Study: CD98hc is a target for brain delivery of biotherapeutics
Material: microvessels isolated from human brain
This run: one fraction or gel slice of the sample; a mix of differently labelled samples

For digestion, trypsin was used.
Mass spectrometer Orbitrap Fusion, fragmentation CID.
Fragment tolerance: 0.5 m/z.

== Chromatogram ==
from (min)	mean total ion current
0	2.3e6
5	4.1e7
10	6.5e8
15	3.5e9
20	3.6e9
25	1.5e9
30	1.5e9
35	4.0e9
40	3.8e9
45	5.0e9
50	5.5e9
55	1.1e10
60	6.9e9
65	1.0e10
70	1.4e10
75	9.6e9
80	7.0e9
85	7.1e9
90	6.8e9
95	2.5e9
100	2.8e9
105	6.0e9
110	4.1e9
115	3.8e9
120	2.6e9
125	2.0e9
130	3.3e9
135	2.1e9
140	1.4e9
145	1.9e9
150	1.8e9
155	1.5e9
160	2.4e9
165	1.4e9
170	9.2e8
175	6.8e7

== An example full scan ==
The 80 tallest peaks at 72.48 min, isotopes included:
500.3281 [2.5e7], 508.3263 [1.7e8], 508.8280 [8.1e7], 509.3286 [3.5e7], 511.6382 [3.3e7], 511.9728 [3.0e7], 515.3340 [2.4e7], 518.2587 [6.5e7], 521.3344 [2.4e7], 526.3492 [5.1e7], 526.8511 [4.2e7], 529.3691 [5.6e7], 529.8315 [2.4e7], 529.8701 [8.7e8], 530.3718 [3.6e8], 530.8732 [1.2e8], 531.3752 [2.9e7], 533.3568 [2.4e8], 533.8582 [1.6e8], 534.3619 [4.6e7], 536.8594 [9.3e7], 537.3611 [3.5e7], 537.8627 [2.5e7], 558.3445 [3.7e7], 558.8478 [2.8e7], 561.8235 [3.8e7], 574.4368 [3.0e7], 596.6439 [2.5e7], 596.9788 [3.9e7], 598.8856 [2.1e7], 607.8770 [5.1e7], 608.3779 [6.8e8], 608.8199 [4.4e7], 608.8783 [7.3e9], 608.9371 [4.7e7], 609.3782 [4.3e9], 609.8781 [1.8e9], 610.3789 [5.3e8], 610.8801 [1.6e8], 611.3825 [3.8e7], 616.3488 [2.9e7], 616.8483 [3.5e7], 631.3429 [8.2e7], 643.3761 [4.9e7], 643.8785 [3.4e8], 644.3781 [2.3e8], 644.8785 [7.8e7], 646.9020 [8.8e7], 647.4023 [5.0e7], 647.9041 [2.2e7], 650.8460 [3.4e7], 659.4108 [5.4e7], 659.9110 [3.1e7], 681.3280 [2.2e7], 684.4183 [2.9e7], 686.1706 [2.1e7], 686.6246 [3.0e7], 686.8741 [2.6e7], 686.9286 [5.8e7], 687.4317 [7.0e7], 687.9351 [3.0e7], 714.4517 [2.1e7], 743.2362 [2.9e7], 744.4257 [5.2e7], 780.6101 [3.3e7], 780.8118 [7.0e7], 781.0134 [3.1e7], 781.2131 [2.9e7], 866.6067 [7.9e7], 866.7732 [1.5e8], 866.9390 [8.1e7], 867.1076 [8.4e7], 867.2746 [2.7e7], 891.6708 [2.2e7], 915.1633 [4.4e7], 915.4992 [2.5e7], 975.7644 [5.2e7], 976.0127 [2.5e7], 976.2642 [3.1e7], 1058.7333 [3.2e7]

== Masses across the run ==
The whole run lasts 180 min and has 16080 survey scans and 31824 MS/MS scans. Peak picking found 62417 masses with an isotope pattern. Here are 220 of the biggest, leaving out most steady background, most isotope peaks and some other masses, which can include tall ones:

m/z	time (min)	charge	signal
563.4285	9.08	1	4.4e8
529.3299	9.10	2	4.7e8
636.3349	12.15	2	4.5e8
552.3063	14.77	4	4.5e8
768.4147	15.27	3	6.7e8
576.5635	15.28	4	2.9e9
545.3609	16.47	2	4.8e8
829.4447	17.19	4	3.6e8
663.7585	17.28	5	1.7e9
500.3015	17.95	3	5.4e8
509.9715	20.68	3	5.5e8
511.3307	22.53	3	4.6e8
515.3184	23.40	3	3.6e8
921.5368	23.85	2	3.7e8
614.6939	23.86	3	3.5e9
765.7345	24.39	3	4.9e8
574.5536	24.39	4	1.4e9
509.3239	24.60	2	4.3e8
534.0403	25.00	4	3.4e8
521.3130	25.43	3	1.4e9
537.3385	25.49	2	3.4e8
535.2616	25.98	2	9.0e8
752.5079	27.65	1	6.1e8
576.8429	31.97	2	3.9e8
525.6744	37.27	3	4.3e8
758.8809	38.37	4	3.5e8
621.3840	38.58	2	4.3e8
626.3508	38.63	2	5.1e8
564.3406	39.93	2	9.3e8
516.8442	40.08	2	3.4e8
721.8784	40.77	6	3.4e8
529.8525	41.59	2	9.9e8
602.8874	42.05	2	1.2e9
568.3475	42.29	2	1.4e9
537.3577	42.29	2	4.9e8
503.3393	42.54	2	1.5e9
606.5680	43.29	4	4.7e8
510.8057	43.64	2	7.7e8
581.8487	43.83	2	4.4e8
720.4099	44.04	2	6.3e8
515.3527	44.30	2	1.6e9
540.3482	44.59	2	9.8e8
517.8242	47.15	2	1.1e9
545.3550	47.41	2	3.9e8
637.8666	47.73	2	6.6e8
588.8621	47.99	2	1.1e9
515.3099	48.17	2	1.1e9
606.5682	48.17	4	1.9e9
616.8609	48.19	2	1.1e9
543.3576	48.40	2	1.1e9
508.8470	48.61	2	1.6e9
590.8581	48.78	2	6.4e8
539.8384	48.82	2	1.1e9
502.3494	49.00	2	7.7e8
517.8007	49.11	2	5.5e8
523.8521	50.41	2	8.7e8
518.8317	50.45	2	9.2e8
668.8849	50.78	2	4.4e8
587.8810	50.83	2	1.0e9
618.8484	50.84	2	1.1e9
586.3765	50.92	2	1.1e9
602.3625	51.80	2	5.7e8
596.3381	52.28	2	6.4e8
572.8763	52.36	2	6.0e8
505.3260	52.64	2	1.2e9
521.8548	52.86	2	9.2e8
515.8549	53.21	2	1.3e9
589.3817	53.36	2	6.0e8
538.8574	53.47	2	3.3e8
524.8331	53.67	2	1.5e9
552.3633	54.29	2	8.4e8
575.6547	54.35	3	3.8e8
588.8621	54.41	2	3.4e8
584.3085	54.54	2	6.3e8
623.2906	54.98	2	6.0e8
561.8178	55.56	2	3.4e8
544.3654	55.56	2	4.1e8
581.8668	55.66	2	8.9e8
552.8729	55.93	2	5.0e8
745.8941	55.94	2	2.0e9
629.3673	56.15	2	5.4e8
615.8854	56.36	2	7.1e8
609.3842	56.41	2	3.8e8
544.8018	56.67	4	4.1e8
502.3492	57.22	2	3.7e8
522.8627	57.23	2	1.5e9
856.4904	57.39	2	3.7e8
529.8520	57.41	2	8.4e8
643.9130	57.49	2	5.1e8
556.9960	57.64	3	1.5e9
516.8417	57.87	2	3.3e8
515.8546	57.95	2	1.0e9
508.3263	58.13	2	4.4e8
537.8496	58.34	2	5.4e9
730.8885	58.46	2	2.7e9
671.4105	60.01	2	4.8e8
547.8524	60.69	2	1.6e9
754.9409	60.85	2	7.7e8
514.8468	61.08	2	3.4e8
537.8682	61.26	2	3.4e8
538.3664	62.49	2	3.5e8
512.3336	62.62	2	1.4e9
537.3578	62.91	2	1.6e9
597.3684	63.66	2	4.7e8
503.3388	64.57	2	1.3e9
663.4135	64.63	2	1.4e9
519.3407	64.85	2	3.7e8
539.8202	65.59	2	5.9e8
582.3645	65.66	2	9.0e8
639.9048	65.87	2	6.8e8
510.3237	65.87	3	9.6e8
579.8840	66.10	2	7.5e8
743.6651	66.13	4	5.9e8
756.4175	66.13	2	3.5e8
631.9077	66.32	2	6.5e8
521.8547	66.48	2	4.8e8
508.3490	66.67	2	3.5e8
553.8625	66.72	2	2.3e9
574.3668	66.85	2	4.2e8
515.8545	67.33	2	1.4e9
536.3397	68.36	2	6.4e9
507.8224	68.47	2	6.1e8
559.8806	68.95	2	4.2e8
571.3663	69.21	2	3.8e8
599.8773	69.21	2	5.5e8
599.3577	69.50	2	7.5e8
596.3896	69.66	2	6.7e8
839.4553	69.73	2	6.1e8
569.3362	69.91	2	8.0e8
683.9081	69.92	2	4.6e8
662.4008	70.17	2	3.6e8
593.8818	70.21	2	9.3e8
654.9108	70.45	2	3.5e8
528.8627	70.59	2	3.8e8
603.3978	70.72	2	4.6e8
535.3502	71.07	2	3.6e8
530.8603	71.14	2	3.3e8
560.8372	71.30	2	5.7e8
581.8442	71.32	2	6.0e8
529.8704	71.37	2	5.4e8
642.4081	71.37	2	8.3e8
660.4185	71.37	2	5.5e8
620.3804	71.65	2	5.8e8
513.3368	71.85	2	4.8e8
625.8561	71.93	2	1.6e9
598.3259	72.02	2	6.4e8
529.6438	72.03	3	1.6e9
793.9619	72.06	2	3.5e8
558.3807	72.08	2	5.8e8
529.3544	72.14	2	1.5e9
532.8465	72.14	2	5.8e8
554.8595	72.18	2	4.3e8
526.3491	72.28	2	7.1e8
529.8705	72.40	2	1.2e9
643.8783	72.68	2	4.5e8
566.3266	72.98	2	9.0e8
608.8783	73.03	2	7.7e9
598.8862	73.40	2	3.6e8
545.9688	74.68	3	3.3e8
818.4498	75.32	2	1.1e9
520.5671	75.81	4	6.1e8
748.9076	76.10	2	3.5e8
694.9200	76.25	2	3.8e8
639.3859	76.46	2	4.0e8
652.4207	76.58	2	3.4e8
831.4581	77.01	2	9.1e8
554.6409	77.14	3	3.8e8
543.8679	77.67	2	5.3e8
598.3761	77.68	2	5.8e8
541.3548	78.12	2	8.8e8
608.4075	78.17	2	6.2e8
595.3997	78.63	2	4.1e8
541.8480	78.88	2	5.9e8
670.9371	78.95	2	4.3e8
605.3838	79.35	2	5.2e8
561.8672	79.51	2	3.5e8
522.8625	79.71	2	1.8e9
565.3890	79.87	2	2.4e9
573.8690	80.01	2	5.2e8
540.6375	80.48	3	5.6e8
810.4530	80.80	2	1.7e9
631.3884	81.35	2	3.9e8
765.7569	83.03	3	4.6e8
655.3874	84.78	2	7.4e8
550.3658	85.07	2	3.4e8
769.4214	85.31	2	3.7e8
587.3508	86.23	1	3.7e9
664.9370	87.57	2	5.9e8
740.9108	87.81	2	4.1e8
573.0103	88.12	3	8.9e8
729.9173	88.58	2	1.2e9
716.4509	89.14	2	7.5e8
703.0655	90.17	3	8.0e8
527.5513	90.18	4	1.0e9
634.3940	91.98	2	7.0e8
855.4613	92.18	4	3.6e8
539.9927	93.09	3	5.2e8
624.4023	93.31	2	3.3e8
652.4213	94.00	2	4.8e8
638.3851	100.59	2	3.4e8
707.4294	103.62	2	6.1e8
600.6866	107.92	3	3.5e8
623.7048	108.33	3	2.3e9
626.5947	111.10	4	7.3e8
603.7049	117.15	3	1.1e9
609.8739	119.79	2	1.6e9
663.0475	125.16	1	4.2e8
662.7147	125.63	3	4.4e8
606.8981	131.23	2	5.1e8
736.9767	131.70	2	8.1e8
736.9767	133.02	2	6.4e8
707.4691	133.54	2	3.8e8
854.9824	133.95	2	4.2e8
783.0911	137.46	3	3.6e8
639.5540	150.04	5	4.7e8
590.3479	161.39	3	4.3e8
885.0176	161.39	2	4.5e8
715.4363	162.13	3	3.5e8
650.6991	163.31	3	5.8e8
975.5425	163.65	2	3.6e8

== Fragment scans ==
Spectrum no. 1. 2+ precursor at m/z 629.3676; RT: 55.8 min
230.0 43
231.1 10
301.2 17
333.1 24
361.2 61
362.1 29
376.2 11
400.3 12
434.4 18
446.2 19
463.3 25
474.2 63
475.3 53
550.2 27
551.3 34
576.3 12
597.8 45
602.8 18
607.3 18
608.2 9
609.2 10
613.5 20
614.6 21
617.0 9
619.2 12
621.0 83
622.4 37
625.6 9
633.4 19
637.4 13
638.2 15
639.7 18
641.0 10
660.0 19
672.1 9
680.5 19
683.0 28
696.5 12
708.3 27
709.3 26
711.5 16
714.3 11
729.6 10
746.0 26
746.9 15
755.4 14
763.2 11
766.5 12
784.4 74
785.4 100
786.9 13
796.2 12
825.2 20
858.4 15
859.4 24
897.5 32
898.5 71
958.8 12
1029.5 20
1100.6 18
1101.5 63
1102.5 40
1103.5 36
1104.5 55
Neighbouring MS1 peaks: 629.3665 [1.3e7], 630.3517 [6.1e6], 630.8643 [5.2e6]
Top hit: [TMT6plex]-MIYASSK[TMT6plex]
Match confidence: 99%
Fragment matches:
* 376.2 = y1
* 463.3 = y2
* 550.2 = y3
* 784.4 = y5
* 897.5 = y6
* 361.2 = b1
* 474.2 = b2
* 637.4 = b3
* 708.3 = b4
* 619.2 = b3-18
* 333.1 = a1
* 609.2 = a3
* 446.2 = a2 or y2-17

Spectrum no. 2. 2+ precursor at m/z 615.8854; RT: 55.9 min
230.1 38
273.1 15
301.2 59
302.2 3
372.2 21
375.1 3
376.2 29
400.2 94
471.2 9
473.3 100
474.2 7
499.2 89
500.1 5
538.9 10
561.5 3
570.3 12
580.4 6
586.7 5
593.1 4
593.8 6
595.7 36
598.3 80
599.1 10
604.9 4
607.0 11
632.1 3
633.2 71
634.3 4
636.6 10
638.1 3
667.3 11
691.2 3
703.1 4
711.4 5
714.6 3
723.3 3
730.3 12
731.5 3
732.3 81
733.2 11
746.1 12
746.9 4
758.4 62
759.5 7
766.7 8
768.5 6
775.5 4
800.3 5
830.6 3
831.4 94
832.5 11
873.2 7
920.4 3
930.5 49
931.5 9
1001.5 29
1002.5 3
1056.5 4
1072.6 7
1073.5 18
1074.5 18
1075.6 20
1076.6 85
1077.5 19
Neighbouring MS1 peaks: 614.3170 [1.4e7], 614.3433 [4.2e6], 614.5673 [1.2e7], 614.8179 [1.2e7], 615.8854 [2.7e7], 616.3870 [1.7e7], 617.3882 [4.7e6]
Top hit: [TMT6plex]-AVVVC[Carbamidomethyl]PK[TMT6plex]
Match confidence: 99%
Fragment matches:
* 376.2 = y1
* 473.3 = y2
* 633.2 = y3
* 732.3 = y4
* 831.4 = y5
* 930.5 = y6
* 301.2 = b1
* 400.2 = b2
* 499.2 = b3
* 598.3 = b4
* 758.4 = b5
* 580.4 = b4-18
* 273.1 = a1
* 372.2 = a2
* 471.2 = a3
* 570.3 = a4
* 607.0 = prec-18^2+
* 474.2 = y2 isotope
* 500.1 = b3 isotope
* 599.1 = b4 isotope
* 634.3 = y3 isotope
* 733.2 = y4 isotope
* 759.5 = b5 isotope
* 832.5 = y5 isotope
* 931.5 = y6 isotope

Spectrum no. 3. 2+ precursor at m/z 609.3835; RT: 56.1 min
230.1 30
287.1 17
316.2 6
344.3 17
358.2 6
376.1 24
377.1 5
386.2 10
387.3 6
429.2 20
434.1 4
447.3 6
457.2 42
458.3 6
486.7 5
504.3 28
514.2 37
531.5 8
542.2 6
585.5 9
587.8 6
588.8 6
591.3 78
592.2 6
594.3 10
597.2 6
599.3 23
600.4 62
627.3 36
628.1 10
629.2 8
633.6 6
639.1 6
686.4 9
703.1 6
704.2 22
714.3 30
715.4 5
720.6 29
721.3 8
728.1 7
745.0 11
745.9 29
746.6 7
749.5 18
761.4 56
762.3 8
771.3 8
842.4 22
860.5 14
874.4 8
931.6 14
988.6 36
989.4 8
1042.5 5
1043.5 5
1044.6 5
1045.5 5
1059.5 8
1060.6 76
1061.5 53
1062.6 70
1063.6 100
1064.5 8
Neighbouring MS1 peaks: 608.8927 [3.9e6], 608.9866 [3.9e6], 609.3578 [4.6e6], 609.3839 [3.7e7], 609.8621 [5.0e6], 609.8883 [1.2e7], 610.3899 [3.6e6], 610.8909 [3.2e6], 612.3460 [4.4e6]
Top hit: [TMT6plex]-GGLGLSGAK[TMT6plex]
Match confidence: 99%
Fragment matches:
* 376.1 = y1
* 447.3 = y2
* 504.3 = y3
* 591.3 = y4
* 704.2 = y5
* 761.4 = y6
* 874.4 = y7
* 931.6 = y8
* 287.1 = b1
* 344.3 = b2
* 457.2 = b3
* 514.2 = b4
* 627.3 = b5
* 714.3 = b6
* 771.3 = b7
* 842.4 = b8
* 358.2 = y1-18
* 316.2 = a2
* 599.3 = a5
* 429.2 = a3 or y2-18
* 686.4 = y5-18 or a6
* 600.4 = prec-18^2+
* 377.1 = y1 isotope
* 458.3 = b3 isotope
* 592.2 = y4 isotope
* 628.1 = b5 isotope
* 715.4 = b6 isotope
* 762.3 = y6 isotope

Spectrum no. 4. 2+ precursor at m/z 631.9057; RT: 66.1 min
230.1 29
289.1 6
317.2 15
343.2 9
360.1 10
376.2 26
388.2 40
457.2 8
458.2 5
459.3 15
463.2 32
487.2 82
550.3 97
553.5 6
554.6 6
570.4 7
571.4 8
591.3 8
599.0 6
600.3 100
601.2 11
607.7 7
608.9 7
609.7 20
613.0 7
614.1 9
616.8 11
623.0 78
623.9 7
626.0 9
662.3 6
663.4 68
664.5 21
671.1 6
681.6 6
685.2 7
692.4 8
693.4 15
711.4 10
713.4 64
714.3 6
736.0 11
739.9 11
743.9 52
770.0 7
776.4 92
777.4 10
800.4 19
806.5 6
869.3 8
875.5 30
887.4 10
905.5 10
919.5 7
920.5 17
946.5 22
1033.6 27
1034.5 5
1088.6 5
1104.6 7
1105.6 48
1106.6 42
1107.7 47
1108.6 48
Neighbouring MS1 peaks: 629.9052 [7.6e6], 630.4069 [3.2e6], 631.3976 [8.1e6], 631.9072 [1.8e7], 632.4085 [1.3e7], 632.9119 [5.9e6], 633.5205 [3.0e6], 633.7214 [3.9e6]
Top hit: [TMT6plex]-SAVLISSK[TMT6plex]
Match confidence: 99%
Fragment matches:
* 376.2 = y1
* 463.2 = y2
* 550.3 = y3
* 663.4 = y4
* 776.4 = y5
* 875.5 = y6
* 946.5 = y7
* 317.2 = b1
* 388.2 = b2
* 487.2 = b3
* 600.3 = b4
* 713.4 = b5
* 800.4 = b6
* 887.4 = b7
* 289.1 = a1
* 360.1 = a2
* 459.3 = a3
* 623.0 = prec-18^2+
* 601.2 = b4 isotope
* 664.5 = y4 isotope
* 714.3 = b5 isotope
* 777.4 = y5 isotope

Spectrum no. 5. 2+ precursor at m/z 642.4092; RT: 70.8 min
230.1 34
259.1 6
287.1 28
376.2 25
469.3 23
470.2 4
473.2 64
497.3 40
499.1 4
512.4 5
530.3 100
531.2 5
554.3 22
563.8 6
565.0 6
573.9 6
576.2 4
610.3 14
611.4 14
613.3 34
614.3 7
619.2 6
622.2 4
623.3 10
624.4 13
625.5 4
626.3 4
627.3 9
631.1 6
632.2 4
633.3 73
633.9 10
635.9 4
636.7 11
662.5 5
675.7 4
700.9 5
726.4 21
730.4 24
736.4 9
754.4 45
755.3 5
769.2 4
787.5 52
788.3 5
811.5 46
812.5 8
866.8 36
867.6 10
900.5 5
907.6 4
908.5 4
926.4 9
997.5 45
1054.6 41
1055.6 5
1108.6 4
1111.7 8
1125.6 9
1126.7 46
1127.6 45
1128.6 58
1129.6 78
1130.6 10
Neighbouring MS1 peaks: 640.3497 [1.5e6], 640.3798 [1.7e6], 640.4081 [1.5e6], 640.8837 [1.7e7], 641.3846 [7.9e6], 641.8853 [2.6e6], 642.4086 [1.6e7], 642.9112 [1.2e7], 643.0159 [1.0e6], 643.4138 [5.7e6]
Top hit: [TMT6plex]-GPIGSIGPK[TMT6plex]
Match confidence: 99%
Fragment matches:
* 376.2 = y1
* 473.2 = y2
* 530.3 = y3
* 730.4 = y5
* 787.5 = y6
* 900.5 = y7
* 997.5 = y8
* 287.1 = b1
* 497.3 = b3
* 554.3 = b4
* 754.4 = b6
* 811.5 = b7
* 512.4 = y3-18
* 623.3 = b5-18
* 736.4 = b6-18
* 259.1 = a1
* 469.3 = a3
* 726.4 = a6
* 633.3 = prec-18^2+
* 531.2 = y3 isotope
* 755.3 = b6 isotope
* 788.3 = y6 isotope
* 812.5 = b7 isotope

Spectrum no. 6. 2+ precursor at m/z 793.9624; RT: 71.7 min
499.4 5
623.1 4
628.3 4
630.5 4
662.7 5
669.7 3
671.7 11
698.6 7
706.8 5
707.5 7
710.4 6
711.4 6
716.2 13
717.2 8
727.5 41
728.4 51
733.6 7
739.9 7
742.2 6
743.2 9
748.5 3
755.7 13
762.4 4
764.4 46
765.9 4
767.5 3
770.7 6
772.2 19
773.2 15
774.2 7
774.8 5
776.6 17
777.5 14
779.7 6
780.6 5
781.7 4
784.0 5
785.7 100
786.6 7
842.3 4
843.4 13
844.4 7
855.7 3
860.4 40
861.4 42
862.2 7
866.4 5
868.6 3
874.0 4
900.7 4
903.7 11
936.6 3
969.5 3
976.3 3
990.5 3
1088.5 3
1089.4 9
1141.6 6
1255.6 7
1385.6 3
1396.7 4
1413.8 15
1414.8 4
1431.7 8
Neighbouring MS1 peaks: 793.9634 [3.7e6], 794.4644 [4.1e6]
Top hit: [TMT6plex]-LRLDQLTANSAR
Match confidence: 99%
Fragment matches:
* 860.4 = y8
* 1088.5 = y10
* 499.4 = b2
* 727.5 = b4
* 855.7 = b5
* 671.7 = b10^2+
* 843.4 = y8-17
* 710.4 = b4-17
* 844.4 = y8-17 isotope

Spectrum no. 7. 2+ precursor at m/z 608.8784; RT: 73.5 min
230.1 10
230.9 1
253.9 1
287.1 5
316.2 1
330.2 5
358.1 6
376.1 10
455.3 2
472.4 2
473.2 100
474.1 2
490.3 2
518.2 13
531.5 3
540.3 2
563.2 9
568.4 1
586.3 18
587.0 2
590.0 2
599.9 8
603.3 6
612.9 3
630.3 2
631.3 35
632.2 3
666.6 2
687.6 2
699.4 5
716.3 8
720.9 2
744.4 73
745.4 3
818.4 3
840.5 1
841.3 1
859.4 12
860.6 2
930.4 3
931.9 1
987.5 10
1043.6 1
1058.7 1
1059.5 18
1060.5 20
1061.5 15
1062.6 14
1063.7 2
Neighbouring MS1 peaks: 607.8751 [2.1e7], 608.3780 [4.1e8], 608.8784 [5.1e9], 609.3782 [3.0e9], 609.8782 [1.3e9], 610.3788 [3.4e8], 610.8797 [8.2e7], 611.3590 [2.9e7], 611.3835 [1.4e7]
Top hit: [TMT6plex]-GAC[Carbamidomethyl]LLPK[TMT6plex]
Match confidence: 99%
Fragment matches:
* 376.1 = y1
* 473.2 = y2
* 586.3 = y3
* 699.4 = y4
* 859.4 = y5
* 930.4 = y6
* 287.1 = b1
* 358.1 = b2
* 518.2 = b3
* 631.3 = b4
* 744.4 = b5
* 330.2 = a2
* 490.3 = a3
* 603.3 = a4
* 716.3 = a5
* 599.9 = prec-18^2+
* 474.1 = y2 isotope
* 632.2 = b4 isotope
* 745.4 = b5 isotope
* 860.6 = y5 isotope

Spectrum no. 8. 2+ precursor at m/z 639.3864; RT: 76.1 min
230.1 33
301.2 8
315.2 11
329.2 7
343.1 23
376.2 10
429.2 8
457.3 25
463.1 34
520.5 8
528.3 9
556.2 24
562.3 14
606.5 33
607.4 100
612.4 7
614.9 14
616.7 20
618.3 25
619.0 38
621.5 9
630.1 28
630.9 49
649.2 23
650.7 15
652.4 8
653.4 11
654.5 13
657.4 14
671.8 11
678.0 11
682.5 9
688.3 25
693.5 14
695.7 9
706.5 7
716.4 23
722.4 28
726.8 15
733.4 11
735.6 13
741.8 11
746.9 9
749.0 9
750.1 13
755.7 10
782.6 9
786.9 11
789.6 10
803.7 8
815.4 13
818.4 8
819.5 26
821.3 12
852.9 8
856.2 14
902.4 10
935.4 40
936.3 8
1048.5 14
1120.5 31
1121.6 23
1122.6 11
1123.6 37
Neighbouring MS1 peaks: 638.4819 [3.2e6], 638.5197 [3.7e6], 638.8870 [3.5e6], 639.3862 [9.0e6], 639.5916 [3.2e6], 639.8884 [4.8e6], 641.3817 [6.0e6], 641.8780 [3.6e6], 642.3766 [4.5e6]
Top hit: [TMT6plex]-LNVC[Carbamidomethyl]VSK[TMT6plex]
Match confidence: 99%
Fragment matches:
* 376.2 = y1
* 463.1 = y2
* 562.3 = y3
* 722.4 = y4
* 821.3 = y5
* 935.4 = y6
* 343.1 = b1
* 457.3 = b2
* 556.2 = b3
* 716.4 = b4
* 815.4 = b5
* 902.4 = b6
* 315.2 = a1
* 429.2 = a2
* 528.3 = a3
* 936.3 = y6 isotope

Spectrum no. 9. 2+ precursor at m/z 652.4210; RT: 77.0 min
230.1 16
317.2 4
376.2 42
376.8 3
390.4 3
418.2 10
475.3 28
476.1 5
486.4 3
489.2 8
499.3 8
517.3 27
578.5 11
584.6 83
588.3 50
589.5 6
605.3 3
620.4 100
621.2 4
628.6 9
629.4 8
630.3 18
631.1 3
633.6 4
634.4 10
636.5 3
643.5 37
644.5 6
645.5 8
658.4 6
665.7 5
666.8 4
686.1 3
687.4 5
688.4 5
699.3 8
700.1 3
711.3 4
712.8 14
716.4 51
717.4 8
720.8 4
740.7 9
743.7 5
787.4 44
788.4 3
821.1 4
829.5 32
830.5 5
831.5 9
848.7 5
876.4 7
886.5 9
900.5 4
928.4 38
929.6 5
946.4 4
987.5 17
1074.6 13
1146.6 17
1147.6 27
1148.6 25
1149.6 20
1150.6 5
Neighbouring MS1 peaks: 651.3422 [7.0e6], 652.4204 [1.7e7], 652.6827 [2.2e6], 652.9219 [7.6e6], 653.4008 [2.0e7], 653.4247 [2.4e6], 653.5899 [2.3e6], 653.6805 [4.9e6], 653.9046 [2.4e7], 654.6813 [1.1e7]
Top hit: [TMT6plex]-STVAQLVK[TMT6plex]
Match confidence: 99%
Fragment matches:
* 376.2 = y1
* 475.3 = y2
* 716.4 = y4
* 787.4 = y5
* 886.5 = y6
* 987.5 = y7
* 317.2 = b1
* 418.2 = b2
* 517.3 = b3
* 829.5 = b6
* 928.4 = b7
* 499.3 = b3-18
* 489.2 = a3
* 688.4 = a5
* 900.5 = a7
* 588.3 = y3 or b4
* 643.5 = prec-18^2+
* 476.1 = y2 isotope
* 717.4 = y4 isotope
* 788.4 = y5 isotope
* 830.5 = b6 isotope
* 929.6 = b7 isotope

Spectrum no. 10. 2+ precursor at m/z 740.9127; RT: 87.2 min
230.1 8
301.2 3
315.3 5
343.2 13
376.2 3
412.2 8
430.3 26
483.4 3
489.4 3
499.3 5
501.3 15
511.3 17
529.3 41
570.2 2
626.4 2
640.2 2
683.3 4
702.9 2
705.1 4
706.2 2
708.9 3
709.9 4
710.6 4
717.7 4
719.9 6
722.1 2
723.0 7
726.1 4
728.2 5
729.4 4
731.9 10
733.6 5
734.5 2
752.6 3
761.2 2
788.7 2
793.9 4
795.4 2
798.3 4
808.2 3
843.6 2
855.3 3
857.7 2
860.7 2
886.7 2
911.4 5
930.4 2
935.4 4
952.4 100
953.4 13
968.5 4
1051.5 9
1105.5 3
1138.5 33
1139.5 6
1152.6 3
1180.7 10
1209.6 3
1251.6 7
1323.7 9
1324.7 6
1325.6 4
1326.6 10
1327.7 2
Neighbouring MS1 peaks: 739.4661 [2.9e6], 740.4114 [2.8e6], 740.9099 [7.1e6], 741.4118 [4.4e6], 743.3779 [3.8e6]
Top hit: [TMT6plex]-ISVPGPMGPSGPR
Match confidence: 99%
Fragment matches:
* 570.2 = y6
* 798.3 = y8
* 855.3 = y9
* 952.4 = y10
* 1051.5 = y11
* 1138.5 = y12
* 343.2 = b1
* 430.3 = b2
* 529.3 = b3
* 626.4 = b4
* 911.4 = b7
* 968.5 = b8
* 1152.6 = b10
* 1209.6 = b11
* 935.4 = y10-17
* 412.2 = b2-18
* 511.3 = b3-18
* 315.3 = a1
* 501.3 = a3
* 731.9 = prec-18^2+
* 953.4 = y10 isotope
* 1139.5 = y12 isotope

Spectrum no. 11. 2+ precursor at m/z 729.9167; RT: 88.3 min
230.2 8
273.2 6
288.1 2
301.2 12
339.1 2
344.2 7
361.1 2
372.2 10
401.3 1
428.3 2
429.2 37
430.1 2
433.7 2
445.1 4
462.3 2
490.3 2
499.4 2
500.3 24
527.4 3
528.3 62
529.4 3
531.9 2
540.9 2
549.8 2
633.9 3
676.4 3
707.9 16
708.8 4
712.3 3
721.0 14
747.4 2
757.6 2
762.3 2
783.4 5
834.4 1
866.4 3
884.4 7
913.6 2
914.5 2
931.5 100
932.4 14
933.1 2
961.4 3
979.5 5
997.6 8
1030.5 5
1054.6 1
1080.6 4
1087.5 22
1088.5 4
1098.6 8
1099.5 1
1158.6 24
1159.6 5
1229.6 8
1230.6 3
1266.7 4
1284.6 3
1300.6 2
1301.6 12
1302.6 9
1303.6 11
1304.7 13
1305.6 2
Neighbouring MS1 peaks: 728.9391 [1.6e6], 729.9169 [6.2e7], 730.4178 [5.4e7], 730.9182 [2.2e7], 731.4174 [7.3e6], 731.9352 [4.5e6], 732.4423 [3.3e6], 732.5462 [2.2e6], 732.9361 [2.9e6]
Top hit: [TMT6plex]-AAGVPSATITWR
Match confidence: 99%
Fragment matches:
* 361.1 = y2
* 462.3 = y3
* 676.4 = y5
* 747.4 = y6
* 931.5 = y8
* 1030.5 = y9
* 1087.5 = y10
* 1158.6 = y11
* 301.2 = b1
* 372.2 = b2
* 429.2 = b3
* 528.3 = b4
* 712.3 = b6
* 783.4 = b7
* 884.4 = b8
* 997.6 = b9
* 1098.6 = b10
* 1284.6 = b11
* 445.1 = y3-17
* 914.5 = y8-17
* 866.4 = b8-18
* 979.5 = b9-18
* 1080.6 = b10-18
* 1266.7 = b11-18
* 273.2 = a1
* 401.3 = a3
* 500.3 = a4
* 721.0 = prec-18^2+
* 430.1 = b3 isotope
* 529.4 = b4 isotope
* 932.4 = y8 isotope
* 1088.5 = y10 isotope
* 1099.5 = b10 isotope
* 1159.6 = y11 isotope

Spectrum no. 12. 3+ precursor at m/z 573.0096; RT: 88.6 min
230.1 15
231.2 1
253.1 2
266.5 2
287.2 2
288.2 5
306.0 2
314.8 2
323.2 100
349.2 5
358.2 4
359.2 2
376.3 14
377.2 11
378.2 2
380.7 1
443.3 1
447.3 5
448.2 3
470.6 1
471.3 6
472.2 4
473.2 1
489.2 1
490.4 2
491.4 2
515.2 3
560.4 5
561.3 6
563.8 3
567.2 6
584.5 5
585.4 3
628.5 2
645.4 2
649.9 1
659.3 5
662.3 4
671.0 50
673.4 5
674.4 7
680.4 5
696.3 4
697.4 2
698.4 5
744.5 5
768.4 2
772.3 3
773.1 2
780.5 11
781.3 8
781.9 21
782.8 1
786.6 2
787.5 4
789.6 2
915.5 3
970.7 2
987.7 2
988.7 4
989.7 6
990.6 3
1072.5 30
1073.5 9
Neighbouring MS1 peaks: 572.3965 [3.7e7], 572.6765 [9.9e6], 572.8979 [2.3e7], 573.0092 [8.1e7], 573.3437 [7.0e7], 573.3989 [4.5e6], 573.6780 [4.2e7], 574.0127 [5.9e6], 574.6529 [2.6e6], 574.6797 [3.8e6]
Top hit: [TMT6plex]-FPGQLNADLRK[TMT6plex]
Match confidence: 99%
Fragment matches:
* 376.3 = y1
* 323.2 = y3^2+
* 671.0 = y10^2+
* 659.3 = b4
* 1072.5 = b8
* 358.2 = y1-18
* 349.2 = a1
* 1073.5 = b8 isotope

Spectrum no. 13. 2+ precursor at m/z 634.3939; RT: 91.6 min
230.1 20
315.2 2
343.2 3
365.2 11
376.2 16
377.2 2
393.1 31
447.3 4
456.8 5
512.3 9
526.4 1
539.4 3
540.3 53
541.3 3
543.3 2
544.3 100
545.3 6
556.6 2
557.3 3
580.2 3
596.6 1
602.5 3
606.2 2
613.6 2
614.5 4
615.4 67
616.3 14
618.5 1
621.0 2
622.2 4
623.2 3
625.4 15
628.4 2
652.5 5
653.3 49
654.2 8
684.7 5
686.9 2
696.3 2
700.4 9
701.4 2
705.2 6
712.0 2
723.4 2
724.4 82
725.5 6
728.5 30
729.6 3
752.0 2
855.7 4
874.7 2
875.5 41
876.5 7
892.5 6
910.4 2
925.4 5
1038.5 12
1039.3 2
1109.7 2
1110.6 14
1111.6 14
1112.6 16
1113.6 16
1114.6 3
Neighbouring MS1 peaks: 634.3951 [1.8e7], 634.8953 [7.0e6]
Top hit: [TMT6plex]-YFIAPAK[TMT6plex]
Match confidence: 99%
Fragment matches:
* 376.2 = y1
* 447.3 = y2
* 544.3 = y3
* 615.4 = y4
* 728.5 = y5
* 875.5 = y6
* 393.1 = b1
* 540.3 = b2
* 653.3 = b3
* 724.4 = b4
* 892.5 = b6
* 365.2 = a1
* 512.3 = a2
* 377.2 = y1 isotope
* 541.3 = b2 isotope
* 545.3 = y3 isotope
* 616.3 = y4 isotope
* 654.2 = b3 isotope
* 725.5 = b4 isotope
* 729.6 = y5 isotope
* 876.5 = y6 isotope

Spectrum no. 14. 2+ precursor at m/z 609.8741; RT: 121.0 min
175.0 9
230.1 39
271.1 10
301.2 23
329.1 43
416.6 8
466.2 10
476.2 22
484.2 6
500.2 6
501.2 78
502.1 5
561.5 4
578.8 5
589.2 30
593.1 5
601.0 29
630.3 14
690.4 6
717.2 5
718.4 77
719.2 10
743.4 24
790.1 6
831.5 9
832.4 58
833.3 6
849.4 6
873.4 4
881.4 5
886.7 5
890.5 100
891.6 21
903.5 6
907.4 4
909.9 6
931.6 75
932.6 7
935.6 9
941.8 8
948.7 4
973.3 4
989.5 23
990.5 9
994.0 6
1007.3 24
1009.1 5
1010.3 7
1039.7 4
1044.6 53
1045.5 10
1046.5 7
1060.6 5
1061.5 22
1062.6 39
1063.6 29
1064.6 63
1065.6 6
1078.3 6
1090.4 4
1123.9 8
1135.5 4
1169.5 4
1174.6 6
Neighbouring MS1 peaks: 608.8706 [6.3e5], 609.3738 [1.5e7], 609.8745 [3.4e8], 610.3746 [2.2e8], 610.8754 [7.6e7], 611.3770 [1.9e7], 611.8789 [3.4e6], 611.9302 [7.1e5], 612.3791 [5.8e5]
Top hit: [TMT6plex]-VFLENVIR
Match confidence: 99%
Fragment matches:
* 175.0 = y1
* 501.2 = y4
* 630.3 = y5
* 743.4 = y6
* 890.5 = y7
* 329.1 = b1
* 476.2 = b2
* 589.2 = b3
* 718.4 = b4
* 832.4 = b5
* 931.6 = b6
* 1044.6 = b7
* 271.1 = y2-17
* 484.2 = y4-17
* 873.4 = y7-17
* 301.2 = a1
* 561.5 = a3
* 690.4 = a4
* 903.5 = a6
* 601.0 = prec-18^2+
* 502.1 = y4 isotope
* 833.3 = b5 isotope
* 891.6 = y7 isotope
* 932.6 = b6 isotope
* 1045.5 = b7 isotope

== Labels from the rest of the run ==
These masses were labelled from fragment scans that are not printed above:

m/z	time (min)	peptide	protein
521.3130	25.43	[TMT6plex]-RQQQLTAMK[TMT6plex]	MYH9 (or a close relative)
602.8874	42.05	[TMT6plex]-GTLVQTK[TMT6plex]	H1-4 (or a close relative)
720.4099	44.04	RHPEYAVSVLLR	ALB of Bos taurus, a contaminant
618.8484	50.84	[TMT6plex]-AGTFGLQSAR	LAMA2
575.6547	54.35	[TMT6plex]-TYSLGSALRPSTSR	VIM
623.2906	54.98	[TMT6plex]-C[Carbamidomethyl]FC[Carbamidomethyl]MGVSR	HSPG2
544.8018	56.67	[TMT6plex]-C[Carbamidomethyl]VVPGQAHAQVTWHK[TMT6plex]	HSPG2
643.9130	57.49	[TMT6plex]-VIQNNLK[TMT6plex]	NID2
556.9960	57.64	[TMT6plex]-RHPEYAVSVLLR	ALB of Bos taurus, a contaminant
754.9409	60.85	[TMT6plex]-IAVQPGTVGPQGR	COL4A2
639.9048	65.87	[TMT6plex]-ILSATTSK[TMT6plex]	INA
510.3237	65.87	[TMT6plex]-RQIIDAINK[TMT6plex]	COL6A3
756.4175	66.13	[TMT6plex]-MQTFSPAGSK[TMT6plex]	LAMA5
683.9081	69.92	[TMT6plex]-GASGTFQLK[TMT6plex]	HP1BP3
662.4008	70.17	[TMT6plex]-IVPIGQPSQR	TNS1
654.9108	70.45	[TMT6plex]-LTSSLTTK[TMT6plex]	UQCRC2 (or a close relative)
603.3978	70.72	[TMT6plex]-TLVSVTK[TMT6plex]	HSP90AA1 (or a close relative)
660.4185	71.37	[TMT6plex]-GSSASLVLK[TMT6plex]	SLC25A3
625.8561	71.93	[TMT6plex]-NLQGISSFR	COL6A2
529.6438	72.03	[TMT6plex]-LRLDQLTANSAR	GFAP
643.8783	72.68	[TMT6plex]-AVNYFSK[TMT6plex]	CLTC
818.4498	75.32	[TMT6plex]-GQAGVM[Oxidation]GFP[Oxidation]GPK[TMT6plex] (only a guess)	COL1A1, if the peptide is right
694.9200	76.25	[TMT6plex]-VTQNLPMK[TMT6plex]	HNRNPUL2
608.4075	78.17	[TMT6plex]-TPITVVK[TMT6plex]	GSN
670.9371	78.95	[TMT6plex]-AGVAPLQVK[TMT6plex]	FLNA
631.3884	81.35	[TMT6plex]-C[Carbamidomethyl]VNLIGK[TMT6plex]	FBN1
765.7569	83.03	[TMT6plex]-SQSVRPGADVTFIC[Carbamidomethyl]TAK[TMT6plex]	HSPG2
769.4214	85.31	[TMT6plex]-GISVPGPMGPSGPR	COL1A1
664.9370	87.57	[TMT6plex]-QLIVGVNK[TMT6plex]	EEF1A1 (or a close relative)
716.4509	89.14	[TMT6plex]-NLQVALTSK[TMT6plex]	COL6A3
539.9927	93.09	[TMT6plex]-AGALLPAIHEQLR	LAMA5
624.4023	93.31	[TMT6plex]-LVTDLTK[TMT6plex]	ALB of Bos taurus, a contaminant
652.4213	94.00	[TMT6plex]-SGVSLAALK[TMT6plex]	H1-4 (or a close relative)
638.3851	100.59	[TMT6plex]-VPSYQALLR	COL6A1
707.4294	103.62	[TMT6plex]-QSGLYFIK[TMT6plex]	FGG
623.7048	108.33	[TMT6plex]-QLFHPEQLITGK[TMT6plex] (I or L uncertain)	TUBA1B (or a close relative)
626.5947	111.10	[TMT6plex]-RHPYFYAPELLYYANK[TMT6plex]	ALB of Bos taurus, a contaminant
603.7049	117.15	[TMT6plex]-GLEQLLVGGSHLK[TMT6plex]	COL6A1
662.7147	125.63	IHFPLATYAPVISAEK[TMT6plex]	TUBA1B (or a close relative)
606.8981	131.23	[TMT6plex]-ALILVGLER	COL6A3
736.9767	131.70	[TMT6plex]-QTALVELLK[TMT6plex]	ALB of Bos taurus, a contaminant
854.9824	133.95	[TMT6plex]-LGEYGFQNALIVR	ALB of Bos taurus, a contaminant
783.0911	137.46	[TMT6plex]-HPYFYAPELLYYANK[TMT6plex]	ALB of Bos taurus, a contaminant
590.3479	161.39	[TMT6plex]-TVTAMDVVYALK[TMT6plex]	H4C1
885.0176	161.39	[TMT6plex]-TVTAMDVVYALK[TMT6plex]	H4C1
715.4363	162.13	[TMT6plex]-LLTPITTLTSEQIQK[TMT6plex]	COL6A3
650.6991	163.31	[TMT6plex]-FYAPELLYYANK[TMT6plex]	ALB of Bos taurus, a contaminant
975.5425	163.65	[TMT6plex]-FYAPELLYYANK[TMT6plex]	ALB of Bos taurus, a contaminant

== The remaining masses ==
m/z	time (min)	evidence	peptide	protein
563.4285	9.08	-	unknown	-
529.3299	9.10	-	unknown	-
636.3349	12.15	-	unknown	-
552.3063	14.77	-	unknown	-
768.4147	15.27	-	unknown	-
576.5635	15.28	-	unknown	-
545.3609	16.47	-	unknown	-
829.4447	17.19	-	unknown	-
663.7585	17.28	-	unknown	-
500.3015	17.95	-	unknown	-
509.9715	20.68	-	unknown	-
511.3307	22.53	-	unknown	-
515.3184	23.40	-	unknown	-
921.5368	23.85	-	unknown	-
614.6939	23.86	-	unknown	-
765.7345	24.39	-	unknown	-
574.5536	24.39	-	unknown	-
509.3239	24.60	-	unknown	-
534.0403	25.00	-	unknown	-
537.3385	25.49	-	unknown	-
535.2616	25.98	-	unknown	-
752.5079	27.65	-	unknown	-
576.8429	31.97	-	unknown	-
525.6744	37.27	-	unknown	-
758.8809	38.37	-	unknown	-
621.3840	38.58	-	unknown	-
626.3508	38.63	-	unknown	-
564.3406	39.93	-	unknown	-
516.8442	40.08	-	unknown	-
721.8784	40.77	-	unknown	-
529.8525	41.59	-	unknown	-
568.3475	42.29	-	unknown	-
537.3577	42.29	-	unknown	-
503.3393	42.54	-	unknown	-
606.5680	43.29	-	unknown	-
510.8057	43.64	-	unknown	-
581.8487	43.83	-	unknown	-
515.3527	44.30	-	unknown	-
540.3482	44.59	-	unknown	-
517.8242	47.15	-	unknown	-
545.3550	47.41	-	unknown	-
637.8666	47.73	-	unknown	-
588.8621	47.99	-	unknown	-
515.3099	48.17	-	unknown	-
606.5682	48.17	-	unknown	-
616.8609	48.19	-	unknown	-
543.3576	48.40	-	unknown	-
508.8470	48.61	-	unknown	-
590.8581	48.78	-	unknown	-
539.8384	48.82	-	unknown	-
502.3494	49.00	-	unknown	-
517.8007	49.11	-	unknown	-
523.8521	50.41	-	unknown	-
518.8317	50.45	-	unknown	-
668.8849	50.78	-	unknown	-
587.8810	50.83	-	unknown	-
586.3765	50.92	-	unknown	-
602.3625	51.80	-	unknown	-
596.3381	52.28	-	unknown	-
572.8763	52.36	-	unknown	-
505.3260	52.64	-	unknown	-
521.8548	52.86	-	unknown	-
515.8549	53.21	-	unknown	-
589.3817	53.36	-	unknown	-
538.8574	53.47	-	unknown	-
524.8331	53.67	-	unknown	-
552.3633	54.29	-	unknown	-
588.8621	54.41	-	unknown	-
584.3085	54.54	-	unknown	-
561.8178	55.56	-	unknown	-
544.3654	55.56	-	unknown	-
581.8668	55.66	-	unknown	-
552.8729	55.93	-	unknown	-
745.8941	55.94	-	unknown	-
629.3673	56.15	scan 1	[TMT6plex]-MIYASSK[TMT6plex]	CFL1 (or a close relative)
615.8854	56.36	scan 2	[TMT6plex]-AVVVC[Carbamidomethyl]PK[TMT6plex]	HNRNPU
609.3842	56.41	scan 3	[TMT6plex]-GGLGLSGAK[TMT6plex]	UQCRC2
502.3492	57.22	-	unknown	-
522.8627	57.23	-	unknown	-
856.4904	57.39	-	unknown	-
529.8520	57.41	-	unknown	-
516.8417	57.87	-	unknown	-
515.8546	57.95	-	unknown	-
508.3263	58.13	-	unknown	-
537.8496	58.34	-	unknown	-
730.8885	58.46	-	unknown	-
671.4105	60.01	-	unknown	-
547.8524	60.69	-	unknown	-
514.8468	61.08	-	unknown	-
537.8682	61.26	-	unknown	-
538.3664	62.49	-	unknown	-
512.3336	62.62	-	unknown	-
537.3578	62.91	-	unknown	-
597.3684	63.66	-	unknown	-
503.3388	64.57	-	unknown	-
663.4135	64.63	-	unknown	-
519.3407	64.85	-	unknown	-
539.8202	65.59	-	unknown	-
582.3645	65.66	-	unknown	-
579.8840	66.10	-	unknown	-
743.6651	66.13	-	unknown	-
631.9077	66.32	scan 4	[TMT6plex]-SAVLISSK[TMT6plex]	HADHA
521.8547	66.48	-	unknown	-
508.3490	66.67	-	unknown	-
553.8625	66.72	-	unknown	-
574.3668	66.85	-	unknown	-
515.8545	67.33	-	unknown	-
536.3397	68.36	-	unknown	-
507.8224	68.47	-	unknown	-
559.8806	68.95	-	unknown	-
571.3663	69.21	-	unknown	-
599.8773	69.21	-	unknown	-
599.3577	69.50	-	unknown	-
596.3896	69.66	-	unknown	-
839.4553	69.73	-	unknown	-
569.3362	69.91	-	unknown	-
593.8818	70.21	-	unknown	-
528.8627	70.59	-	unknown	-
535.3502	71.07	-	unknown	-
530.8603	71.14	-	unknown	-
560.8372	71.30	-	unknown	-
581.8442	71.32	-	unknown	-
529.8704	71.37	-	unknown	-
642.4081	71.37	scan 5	[TMT6plex]-GPIGSIGPK[TMT6plex]	COL6A3
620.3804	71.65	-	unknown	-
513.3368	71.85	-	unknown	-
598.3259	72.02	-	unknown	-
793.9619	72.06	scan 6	[TMT6plex]-LRLDQLTANSAR	GFAP
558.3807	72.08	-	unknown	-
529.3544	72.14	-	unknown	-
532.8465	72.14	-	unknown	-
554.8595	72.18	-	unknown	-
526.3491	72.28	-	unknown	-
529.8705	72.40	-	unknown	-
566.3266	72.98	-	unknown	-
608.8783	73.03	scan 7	[TMT6plex]-GAC[Carbamidomethyl]LLPK[TMT6plex]	ALB of Bos taurus, a contaminant
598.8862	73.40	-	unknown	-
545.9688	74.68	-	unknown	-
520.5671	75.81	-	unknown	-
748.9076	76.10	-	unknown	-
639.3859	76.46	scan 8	[TMT6plex]-LNVC[Carbamidomethyl]VSK[TMT6plex]	HNRNPL (or a close relative)
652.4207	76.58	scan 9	[TMT6plex]-STVAQLVK[TMT6plex]	ATP5F1A
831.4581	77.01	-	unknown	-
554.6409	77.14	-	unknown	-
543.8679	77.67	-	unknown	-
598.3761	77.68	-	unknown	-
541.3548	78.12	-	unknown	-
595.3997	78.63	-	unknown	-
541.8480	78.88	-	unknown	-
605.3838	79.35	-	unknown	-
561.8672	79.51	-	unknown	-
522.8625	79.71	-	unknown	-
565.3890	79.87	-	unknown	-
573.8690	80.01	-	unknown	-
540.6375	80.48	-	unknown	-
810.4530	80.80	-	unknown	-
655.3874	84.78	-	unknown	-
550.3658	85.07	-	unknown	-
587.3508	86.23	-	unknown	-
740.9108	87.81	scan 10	[TMT6plex]-ISVPGPMGPSGPR	COL1A1
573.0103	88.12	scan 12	[TMT6plex]-FPGQLNADLRK[TMT6plex]	TUBB4A (or a close relative)
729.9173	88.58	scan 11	[TMT6plex]-AAGVPSATITWR	HSPG2
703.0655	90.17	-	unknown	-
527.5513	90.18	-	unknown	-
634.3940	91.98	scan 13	[TMT6plex]-YFIAPAK[TMT6plex]	LAMC1
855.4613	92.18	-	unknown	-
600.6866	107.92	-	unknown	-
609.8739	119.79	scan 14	[TMT6plex]-VFLENVIR	H4C1
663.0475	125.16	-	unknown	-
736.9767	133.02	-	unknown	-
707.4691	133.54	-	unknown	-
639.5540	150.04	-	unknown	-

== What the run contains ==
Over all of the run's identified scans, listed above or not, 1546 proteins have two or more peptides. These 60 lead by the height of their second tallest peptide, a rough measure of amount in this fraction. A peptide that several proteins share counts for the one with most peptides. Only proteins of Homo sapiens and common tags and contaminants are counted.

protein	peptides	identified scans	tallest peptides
Albumin (ALB, P02769, Bos taurus), a common contaminant	48	181	7.7e9 2.7e9 1.5e9
Collagen alpha-3(VI) chain (COL6A3, P12111)	45	69	9.6e8 8.3e8 7.5e8
Tubulin alpha-1B chain (TUBA1B, P68363) (or a close relative)	27	86	2.3e9 6.4e8 4.4e8
Basement membrane-specific heparan sulfate proteoglycan core protein (HSPG2, P98160)	78	130	1.2e9 6.0e8 4.6e8
Elongation factor 1-alpha 1 (EEF1A1, P68104) (or a close relative)	12	22	1.3e9 5.9e8 3.8e8
Histone H1.4 (H1-4, P10412)	9	11	1.2e9 4.8e8 9.6e7
Histone H4 (H4C1, P62805)	5	27	1.6e9 4.5e8 1.1e7
Collagen alpha-1(I) chain (COL1A1, P02452)	23	71	1.7e9 4.1e8 3.7e8
Laminin subunit alpha-5 (LAMA5, O15230)	24	38	5.2e8 3.5e8 1.5e8
Cytochrome b-c1 complex subunit 2, mitochondrial (UQCRC2, P22695)	5	6	3.8e8 3.5e8 4.8e7
Collagen alpha-1(VI) chain (COL6A1, P12109)	16	59	1.1e9 3.4e8 1.5e8
Actin, cytoplasmic 2 (ACTG1, P63261) (or a close relative)	24	55	2.9e9 3.4e8 3.0e8
Sodium/potassium-transporting ATPase subunit alpha-2 (ATP1A2, P50993)	16	25	3.6e8 3.2e8 1.4e8
Myosin-9 (MYH9, P35579)	27	46	1.4e9 2.9e8 2.8e8
Tubulin beta-4A chain (TUBB4A, P04350)	35	77	8.9e8 2.8e8 2.0e8
Alpha-internexin (INA, Q16352)	4	6	6.8e8 2.7e8 2.1e8
Glial fibrillary acidic protein (GFAP, P14136)	15	24	1.6e9 2.6e8 4.0e7
WD repeat-containing protein 1 (WDR1, O75083)	8	10	2.8e8 2.5e8 1.6e7
Laminin subunit gamma-1 (LAMC1, P11047)	11	15	7.0e8 2.3e8 6.4e7
Unconventional myosin-Ib (MYO1B, O43795)	18	27	2.6e8 2.1e8 1.5e8
Heterogeneous nuclear ribonucleoprotein U (HNRNPU, Q00839)	9	13	7.1e8 2.0e8 3.5e7
Heat shock protein HSP 90-alpha (HSP90AA1, P07900)	8	19	4.6e8 1.9e8 5.7e7
Cytoplasmic dynein 1 heavy chain 1 (DYNC1H1, Q14204)	48	69	2.2e8 1.8e8 1.2e8
Plectin (PLEC, Q15149)	32	50	3.5e8 1.8e8 1.4e8
14-3-3 protein beta/alpha (YWHAB, P31946) (or a close relative)	3	4	5.4e8 1.8e8 2.8e6
Heterochromatin protein 1-binding protein 3 (HP1BP3, Q5SSJ5)	6	11	4.6e8 1.7e8 1.1e8
Fructose-bisphosphate aldolase A (ALDOA, P04075)	6	9	1.9e8 1.7e8 4.0e7
Albumin (ALB, P02768)	7	8	1.9e8 1.6e8 3.9e7
Core histone macro-H2A.2 (MACROH2A2, Q9P0M6)	3	3	2.9e8 1.6e8 9.2e5
Collagen alpha-1(IV) chain (COL4A1, P02462)	17	60	8.6e8 1.5e8 9.7e7
Laminin subunit beta-2 (LAMB2, P55268)	25	29	1.8e8 1.5e8 8.1e7
ADP/ATP translocase 2 (SLC25A5, P05141)	6	19	1.7e8 1.5e8 3.2e7
Collagen alpha-2(VI) chain (COL6A2, P12110)	15	32	1.6e9 1.4e8 1.1e8
Fibrillin-1 (FBN1, P35555)	21	29	3.9e8 1.4e8 7.1e7
Carbonic anhydrase 4 (CA4, P22748)	8	13	1.5e8 1.4e8 6.7e7
Dihydropyrimidinase-related protein 2 (DPYSL2, Q16555)	8	12	2.0e8 1.4e8 1.3e8
Laminin subunit alpha-2 (LAMA2, P24043)	35	55	1.1e9 1.3e8 8.9e7
Nidogen-2 (NID2, Q14112)	8	15	5.1e8 1.3e8 1.2e8
Ketimine reductase mu-crystallin (CRYM, Q14894)	3	4	1.4e8 1.3e8 5.4e7
Heat shock cognate 71 kDa protein (HSPA8, P11142)	8	14	1.9e8 1.2e8 7.0e7
Guanine nucleotide-binding protein G(i) subunit alpha-2 (GNAI2, P04899)	6	13	2.0e8 1.2e8 9.2e7
Vimentin (VIM, P08670)	3	4	3.8e8 1.2e8 0
Nidogen-1 (NID1, P14543)	13	43	1.6e8 1.1e8 1.0e8
Agrin (AGRN, O00468)	19	41	2.1e8 1.1e8 6.5e7
Clathrin heavy chain 1 (CLTC, Q00610)	18	30	4.5e8 1.1e8 7.0e7
NADH-cytochrome b5 reductase 3 (CYB5R3, P00387)	7	12	2.0e8 1.1e8 5.0e7
Talin-1 (TLN1, Q9Y490)	31	42	2.0e8 1.0e8 1.0e8
Filamin-A (FLNA, P21333)	21	32	4.3e8 1.0e8 8.0e7
Integrin beta-1 (ITGB1, P05556)	7	17	1.1e8 1.0e8 2.5e7
Vinculin (VCL, P18206)	12	15	1.0e8 9.9e7 6.2e7
X-ray repair cross-complementing protein 5 (XRCC5, P13010)	6	11	3.1e8 9.6e7 8.6e7
Guanine nucleotide-binding protein G(I)/G(S)/G(T) subunit beta-1 (GNB1, P62873)	5	11	1.6e8 9.6e7 6.7e7
Alpha-enolase (ENO1, P06733)	5	6	1.2e8 9.6e7 2.2e7
Myelin proteolipid protein (PLP1, P60201)	6	9	2.0e8 9.4e7 3.7e7
Integrin alpha-7 (ITGA7, Q13683)	9	12	1.1e8 9.3e7 3.5e7
Collagen alpha-2(IV) chain (COL4A2, P08572)	8	28	7.7e8 9.2e7 8.4e7
Non-selective voltage-gated ion channel VDAC3 (VDAC3, Q9Y277)	6	11	1.5e8 9.0e7 3.7e7
ATP-dependent translocase ABCB1 (ABCB1, P08183)	11	17	1.6e8 8.9e7 5.5e7
Dynamin-1 (DNM1, Q05193)	5	9	2.5e8 8.9e7 3.5e7
Non-selective voltage-gated ion channel VDAC1 (VDAC1, P21796)	9	13	1.5e8 8.8e7 6.2e7